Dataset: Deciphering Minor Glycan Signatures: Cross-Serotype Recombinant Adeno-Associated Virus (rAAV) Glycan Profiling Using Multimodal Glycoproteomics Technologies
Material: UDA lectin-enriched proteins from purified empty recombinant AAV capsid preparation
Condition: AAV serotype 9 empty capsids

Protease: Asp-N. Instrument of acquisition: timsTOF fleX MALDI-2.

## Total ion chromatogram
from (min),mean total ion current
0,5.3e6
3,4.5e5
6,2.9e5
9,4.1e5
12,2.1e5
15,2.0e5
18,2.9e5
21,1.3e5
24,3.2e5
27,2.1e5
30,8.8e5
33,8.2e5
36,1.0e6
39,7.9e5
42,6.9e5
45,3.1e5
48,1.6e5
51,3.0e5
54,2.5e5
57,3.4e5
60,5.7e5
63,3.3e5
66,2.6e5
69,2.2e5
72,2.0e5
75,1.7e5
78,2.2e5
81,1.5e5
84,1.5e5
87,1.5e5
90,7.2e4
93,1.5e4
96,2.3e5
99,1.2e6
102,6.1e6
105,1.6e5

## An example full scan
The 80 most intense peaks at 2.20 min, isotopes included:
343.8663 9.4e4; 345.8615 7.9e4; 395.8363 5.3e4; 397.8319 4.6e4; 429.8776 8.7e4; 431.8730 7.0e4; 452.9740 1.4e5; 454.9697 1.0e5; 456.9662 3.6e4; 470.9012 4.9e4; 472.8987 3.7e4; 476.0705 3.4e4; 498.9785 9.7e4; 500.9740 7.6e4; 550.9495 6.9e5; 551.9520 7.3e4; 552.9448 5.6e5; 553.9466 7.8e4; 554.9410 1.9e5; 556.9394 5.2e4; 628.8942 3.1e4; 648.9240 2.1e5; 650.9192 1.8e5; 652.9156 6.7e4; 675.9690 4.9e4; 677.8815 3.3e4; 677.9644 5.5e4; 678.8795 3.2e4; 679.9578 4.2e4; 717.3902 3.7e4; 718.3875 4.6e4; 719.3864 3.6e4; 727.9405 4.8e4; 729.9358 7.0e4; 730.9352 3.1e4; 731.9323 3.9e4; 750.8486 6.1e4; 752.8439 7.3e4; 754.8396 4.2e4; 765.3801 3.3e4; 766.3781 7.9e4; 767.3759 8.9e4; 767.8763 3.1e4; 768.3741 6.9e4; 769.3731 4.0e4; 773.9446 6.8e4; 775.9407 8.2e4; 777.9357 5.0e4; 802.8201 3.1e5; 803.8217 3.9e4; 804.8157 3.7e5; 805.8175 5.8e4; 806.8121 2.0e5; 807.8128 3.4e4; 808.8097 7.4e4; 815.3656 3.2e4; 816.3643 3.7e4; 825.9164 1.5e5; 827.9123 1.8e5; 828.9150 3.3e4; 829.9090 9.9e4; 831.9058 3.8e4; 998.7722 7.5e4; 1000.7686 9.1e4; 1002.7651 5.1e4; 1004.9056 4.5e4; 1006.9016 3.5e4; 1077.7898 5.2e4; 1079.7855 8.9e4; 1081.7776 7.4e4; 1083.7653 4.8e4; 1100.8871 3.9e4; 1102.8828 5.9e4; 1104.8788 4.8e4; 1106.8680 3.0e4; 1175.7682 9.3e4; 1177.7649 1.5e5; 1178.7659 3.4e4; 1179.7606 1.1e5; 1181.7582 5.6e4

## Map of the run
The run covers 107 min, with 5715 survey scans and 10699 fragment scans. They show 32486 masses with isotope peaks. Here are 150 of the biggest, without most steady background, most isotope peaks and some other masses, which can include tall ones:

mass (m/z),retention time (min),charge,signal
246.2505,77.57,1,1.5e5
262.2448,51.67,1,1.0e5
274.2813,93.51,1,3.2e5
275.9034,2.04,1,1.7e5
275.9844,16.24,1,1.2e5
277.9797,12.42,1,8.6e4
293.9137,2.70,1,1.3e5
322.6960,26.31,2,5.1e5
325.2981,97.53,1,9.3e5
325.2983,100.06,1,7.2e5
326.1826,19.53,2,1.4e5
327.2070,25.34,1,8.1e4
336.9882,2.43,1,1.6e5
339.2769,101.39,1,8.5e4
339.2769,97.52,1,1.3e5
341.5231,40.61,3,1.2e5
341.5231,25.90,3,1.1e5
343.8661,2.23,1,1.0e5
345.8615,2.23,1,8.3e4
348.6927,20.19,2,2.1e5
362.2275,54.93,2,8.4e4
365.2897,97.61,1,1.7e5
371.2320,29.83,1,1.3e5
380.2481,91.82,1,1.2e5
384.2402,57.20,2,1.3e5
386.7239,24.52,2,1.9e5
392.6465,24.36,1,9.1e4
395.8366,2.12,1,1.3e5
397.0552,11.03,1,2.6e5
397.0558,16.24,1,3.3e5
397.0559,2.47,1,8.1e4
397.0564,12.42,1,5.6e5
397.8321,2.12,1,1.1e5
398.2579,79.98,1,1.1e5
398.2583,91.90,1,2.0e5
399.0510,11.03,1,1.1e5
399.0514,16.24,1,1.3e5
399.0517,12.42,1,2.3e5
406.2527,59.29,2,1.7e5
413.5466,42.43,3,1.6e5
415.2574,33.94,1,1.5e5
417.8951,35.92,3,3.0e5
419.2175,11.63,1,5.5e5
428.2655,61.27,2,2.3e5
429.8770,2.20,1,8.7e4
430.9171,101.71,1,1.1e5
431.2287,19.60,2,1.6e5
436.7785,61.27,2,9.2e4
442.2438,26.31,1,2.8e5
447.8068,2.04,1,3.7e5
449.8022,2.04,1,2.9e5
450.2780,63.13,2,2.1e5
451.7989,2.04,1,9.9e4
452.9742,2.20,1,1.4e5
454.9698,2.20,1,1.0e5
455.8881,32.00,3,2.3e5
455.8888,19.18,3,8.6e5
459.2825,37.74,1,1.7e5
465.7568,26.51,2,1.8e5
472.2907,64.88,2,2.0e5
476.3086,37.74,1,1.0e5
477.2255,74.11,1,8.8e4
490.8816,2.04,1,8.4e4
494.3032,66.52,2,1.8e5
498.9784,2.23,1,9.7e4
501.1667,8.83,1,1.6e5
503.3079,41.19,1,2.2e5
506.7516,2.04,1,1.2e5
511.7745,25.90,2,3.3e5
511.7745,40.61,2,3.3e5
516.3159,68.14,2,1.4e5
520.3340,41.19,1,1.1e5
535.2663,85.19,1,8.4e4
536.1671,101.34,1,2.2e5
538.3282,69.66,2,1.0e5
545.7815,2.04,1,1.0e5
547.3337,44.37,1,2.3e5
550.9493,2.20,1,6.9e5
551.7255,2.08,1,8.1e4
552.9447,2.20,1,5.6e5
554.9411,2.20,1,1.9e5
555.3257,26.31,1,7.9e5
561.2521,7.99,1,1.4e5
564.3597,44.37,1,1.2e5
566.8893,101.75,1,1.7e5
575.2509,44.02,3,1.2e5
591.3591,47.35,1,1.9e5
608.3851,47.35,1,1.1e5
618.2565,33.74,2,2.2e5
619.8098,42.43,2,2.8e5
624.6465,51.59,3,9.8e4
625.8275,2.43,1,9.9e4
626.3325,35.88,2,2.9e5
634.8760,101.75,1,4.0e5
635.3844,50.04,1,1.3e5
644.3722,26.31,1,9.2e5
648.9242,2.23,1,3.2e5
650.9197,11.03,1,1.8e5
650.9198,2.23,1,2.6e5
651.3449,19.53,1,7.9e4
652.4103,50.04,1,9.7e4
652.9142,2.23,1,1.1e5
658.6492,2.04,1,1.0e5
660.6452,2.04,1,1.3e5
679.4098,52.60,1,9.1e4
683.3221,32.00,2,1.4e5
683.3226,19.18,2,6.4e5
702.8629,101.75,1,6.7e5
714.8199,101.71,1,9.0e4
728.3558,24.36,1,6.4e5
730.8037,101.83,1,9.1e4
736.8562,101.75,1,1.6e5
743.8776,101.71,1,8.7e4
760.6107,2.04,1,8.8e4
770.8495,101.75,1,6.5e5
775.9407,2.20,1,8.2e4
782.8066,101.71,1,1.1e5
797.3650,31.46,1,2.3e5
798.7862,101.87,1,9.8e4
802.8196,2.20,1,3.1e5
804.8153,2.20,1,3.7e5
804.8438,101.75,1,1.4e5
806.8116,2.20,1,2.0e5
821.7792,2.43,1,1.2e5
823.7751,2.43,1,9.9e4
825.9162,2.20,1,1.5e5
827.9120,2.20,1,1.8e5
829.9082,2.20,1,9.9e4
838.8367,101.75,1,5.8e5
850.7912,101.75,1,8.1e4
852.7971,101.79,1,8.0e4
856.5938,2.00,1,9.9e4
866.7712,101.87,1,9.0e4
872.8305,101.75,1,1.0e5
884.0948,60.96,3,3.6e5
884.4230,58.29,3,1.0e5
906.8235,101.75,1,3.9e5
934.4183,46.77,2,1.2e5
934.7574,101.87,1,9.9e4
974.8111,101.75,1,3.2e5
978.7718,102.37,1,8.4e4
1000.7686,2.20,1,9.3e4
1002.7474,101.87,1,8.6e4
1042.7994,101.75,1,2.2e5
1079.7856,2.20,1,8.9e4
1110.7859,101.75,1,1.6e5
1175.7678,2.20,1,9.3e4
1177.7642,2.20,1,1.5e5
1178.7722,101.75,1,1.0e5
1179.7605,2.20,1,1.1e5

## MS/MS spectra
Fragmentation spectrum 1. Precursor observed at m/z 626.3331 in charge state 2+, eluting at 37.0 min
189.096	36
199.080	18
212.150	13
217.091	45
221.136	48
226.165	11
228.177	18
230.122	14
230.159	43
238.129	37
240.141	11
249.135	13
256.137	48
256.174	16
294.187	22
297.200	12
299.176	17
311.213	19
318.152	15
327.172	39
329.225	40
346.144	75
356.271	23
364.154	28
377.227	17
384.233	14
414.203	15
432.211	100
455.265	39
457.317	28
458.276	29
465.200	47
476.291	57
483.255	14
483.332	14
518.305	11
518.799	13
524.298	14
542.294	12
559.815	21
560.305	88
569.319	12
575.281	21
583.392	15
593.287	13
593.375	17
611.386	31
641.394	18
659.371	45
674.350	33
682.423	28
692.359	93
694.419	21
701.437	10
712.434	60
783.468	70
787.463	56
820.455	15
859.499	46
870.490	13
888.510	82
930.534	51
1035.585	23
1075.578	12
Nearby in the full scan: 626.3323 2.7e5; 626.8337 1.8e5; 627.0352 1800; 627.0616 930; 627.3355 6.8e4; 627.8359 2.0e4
Interpreted peaks: {"346.144": "b3-H2O", "364.154": "b3", "414.203": "y5-H2O", "432.211": "y5", "465.200": "b4", "476.291": "internal FTKV", "518.305": "y10²⁺", "542.294": "y6-H2O", "559.815": "y11-H2O²⁺", "560.305": "y6", "575.281": "b5-H2O", "593.287": "b5", "659.371": "y7", "674.350": "b6-H2O", "692.359": "b6", "787.463": "y8", "820.455": "b7", "870.490": "y9-H2O", "888.510": "y9", "1035.585": "y10", "1075.578": "b10"}
Best match: DTFTKVKPSAAS - 0.99

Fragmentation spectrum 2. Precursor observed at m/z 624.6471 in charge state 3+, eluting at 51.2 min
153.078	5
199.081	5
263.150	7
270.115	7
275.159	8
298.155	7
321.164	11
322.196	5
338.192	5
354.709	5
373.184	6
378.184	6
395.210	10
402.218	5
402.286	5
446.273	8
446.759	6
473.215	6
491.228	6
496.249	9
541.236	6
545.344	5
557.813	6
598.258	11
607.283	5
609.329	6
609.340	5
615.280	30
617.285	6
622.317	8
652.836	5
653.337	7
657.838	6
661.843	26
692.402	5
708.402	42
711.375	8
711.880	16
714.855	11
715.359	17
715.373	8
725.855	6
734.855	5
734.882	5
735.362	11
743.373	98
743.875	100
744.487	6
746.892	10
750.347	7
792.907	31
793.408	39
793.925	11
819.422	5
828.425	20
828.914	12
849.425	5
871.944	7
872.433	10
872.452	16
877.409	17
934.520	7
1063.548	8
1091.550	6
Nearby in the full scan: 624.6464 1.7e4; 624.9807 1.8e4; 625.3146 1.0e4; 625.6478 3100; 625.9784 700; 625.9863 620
Interpreted peaks: {"354.709": "y6²⁺", "373.184": "internal ESR", "378.184": "y3-NH3", "395.210": "y3", "496.249": "y4", "541.236": "b6-NH3", "557.813": "y9²⁺", "609.340": "y5", "622.317": "y10²⁺", "657.838": "y11²⁺", "708.402": "y6", "714.855": "y12²⁺", "715.359": "y12²⁺ 13C", "734.855": "y13-NH3²⁺", "743.373": "y13²⁺", "743.875": "y13²⁺ 13C", "792.907": "y14²⁺", "793.408": "y14²⁺ 13C", "819.422": "y15-H2O²⁺", "828.425": "y15²⁺", "871.944": "y16²⁺"}
Best match: ESAVGNAESRYVLTGRY - 0.99

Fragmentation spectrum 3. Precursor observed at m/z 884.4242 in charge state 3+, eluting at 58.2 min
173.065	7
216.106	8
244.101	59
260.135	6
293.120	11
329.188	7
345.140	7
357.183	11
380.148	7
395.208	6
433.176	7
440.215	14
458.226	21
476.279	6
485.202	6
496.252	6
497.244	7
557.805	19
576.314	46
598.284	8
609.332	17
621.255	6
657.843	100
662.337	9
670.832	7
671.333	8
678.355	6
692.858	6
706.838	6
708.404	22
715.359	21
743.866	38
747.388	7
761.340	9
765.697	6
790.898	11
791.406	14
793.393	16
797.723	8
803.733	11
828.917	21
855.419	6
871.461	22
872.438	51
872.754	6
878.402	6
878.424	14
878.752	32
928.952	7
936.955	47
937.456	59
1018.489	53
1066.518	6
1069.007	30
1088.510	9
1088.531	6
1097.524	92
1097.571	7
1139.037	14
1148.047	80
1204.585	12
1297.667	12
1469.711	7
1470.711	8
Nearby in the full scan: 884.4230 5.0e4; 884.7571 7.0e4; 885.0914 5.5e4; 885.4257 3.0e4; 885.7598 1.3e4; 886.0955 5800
Against scan 2, the neutral mass is about 779.33 Da heavier. Recurring here: scan 2's y3, y4, y5, y6, y9²⁺ and y11²⁺.
Interpreted peaks: {"357.183": "b4", "380.148": "internal YES", "395.208": "y3", "440.215": "b5-H2O", "458.226": "b5", "496.252": "y4", "497.244": "b6-H2O", "557.805": "y9²⁺", "598.284": "b7-H2O", "609.332": "y5", "657.843": "y11²⁺", "706.838": "y12-NH3²⁺", "708.404": "y6", "715.359": "y12²⁺", "743.866": "y13²⁺", "761.340": "b8-H2O", "793.393": "y14²⁺", "828.917": "y15²⁺", "871.461": "y7", "872.438": "y16²⁺", "878.424": "p-H2O³⁺", "878.752": "p-NH3³⁺", "936.955": "y17²⁺", "937.456": "y17²⁺ 13C", "1018.489": "y18²⁺", "1069.007": "y19²⁺", "1088.510": "y20-H2O²⁺", "1097.524": "y20²⁺", "1097.571": "y9-NH3", "1139.037": "y21-H2O²⁺", "1148.047": "y21²⁺", "1204.585": "y22²⁺", "1297.667": "y11-NH3", "1469.711": "y13-NH3", "1470.711": "y13-NH3 13C"}
Best match: DGALTGTYESAVGN[+0.9840]AESRYVLTGRY - 0.99

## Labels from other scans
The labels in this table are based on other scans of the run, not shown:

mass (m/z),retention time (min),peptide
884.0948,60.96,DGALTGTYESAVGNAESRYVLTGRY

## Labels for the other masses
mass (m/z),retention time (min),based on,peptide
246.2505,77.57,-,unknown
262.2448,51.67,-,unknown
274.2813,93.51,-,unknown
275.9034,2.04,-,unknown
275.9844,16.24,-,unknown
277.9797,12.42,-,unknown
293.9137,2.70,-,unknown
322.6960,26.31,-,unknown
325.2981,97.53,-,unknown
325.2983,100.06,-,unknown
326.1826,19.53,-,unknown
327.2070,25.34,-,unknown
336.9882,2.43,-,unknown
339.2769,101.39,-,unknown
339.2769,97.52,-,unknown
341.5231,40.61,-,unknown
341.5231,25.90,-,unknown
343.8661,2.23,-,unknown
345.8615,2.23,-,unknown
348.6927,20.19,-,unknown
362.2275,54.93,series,"probably an ethoxylated polymer, one of a series with steps of C2H4O"
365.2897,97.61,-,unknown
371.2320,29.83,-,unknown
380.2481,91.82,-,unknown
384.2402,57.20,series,"probably an ethoxylated polymer, one of a series with steps of C2H4O"
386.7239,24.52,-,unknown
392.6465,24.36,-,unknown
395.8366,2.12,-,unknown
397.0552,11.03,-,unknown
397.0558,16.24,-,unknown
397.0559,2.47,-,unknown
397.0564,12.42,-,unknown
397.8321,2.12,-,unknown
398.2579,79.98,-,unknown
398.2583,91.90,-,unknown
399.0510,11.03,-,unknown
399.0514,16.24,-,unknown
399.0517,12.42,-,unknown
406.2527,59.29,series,"probably an ethoxylated polymer, one of a series with steps of C2H4O"
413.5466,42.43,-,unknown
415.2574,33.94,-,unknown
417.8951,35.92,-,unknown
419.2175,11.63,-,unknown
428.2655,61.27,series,"probably an ethoxylated polymer, one of a series with steps of C2H4O"
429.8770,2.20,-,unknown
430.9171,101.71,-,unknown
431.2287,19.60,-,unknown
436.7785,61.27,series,"probably an ethoxylated polymer, one of a series with steps of C2H4O"
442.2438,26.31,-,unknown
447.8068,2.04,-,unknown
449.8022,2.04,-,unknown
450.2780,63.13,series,"probably an ethoxylated polymer, one of a series with steps of C2H4O"
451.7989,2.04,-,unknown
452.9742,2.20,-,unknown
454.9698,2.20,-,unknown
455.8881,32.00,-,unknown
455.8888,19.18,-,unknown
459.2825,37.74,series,"probably an ethoxylated polymer, one of a series with steps of C2H4O"
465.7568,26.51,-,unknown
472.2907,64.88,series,"probably an ethoxylated polymer, one of a series with steps of C2H4O"
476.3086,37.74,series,"probably an ethoxylated polymer, one of a series with steps of C2H4O"
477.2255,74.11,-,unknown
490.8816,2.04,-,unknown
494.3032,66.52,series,"probably an ethoxylated polymer, one of a series with steps of C2H4O"
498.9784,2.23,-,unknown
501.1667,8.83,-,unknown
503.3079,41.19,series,"probably an ethoxylated polymer, one of a series with steps of C2H4O"
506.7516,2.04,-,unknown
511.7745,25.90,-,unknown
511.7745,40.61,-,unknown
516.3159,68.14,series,"probably an ethoxylated polymer, one of a series with steps of C2H4O"
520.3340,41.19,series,"probably an ethoxylated polymer, one of a series with steps of C2H4O"
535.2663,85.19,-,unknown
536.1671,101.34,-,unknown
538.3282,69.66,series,"probably an ethoxylated polymer, one of a series with steps of C2H4O"
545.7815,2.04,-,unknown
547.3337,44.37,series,"probably an ethoxylated polymer, one of a series with steps of C2H4O"
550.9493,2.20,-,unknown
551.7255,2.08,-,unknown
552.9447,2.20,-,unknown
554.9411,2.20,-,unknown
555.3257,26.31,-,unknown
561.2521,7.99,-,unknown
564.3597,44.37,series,"probably an ethoxylated polymer, one of a series with steps of C2H4O"
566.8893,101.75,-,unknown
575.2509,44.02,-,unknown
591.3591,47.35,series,"probably an ethoxylated polymer, one of a series with steps of C2H4O"
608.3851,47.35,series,"probably an ethoxylated polymer, one of a series with steps of C2H4O"
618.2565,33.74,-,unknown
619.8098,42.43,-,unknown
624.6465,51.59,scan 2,ESAVGNAESRYVLTGRY
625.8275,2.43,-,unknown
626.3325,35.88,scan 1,DTFTKVKPSAAS
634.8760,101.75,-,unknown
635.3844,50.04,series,"probably an ethoxylated polymer, one of a series with steps of C2H4O"
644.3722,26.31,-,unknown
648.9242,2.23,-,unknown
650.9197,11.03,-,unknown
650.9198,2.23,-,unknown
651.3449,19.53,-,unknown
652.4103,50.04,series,"probably an ethoxylated polymer, one of a series with steps of C2H4O"
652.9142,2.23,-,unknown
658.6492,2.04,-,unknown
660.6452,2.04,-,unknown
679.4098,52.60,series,"probably an ethoxylated polymer, one of a series with steps of C2H4O"
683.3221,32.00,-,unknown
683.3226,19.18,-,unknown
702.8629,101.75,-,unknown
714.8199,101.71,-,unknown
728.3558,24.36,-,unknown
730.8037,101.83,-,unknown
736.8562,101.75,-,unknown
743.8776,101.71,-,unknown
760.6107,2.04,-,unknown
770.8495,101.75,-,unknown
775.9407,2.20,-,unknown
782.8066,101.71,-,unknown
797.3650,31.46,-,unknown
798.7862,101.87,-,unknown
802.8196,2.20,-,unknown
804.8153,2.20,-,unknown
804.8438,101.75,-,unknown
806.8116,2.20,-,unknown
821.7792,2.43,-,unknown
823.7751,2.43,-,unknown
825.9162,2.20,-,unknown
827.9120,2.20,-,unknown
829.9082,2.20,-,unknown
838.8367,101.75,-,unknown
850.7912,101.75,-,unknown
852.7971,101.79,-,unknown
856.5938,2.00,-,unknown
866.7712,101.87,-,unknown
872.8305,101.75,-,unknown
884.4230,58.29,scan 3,DGALTGTYESAVGN[+0.9840]AESRYVLTGRY
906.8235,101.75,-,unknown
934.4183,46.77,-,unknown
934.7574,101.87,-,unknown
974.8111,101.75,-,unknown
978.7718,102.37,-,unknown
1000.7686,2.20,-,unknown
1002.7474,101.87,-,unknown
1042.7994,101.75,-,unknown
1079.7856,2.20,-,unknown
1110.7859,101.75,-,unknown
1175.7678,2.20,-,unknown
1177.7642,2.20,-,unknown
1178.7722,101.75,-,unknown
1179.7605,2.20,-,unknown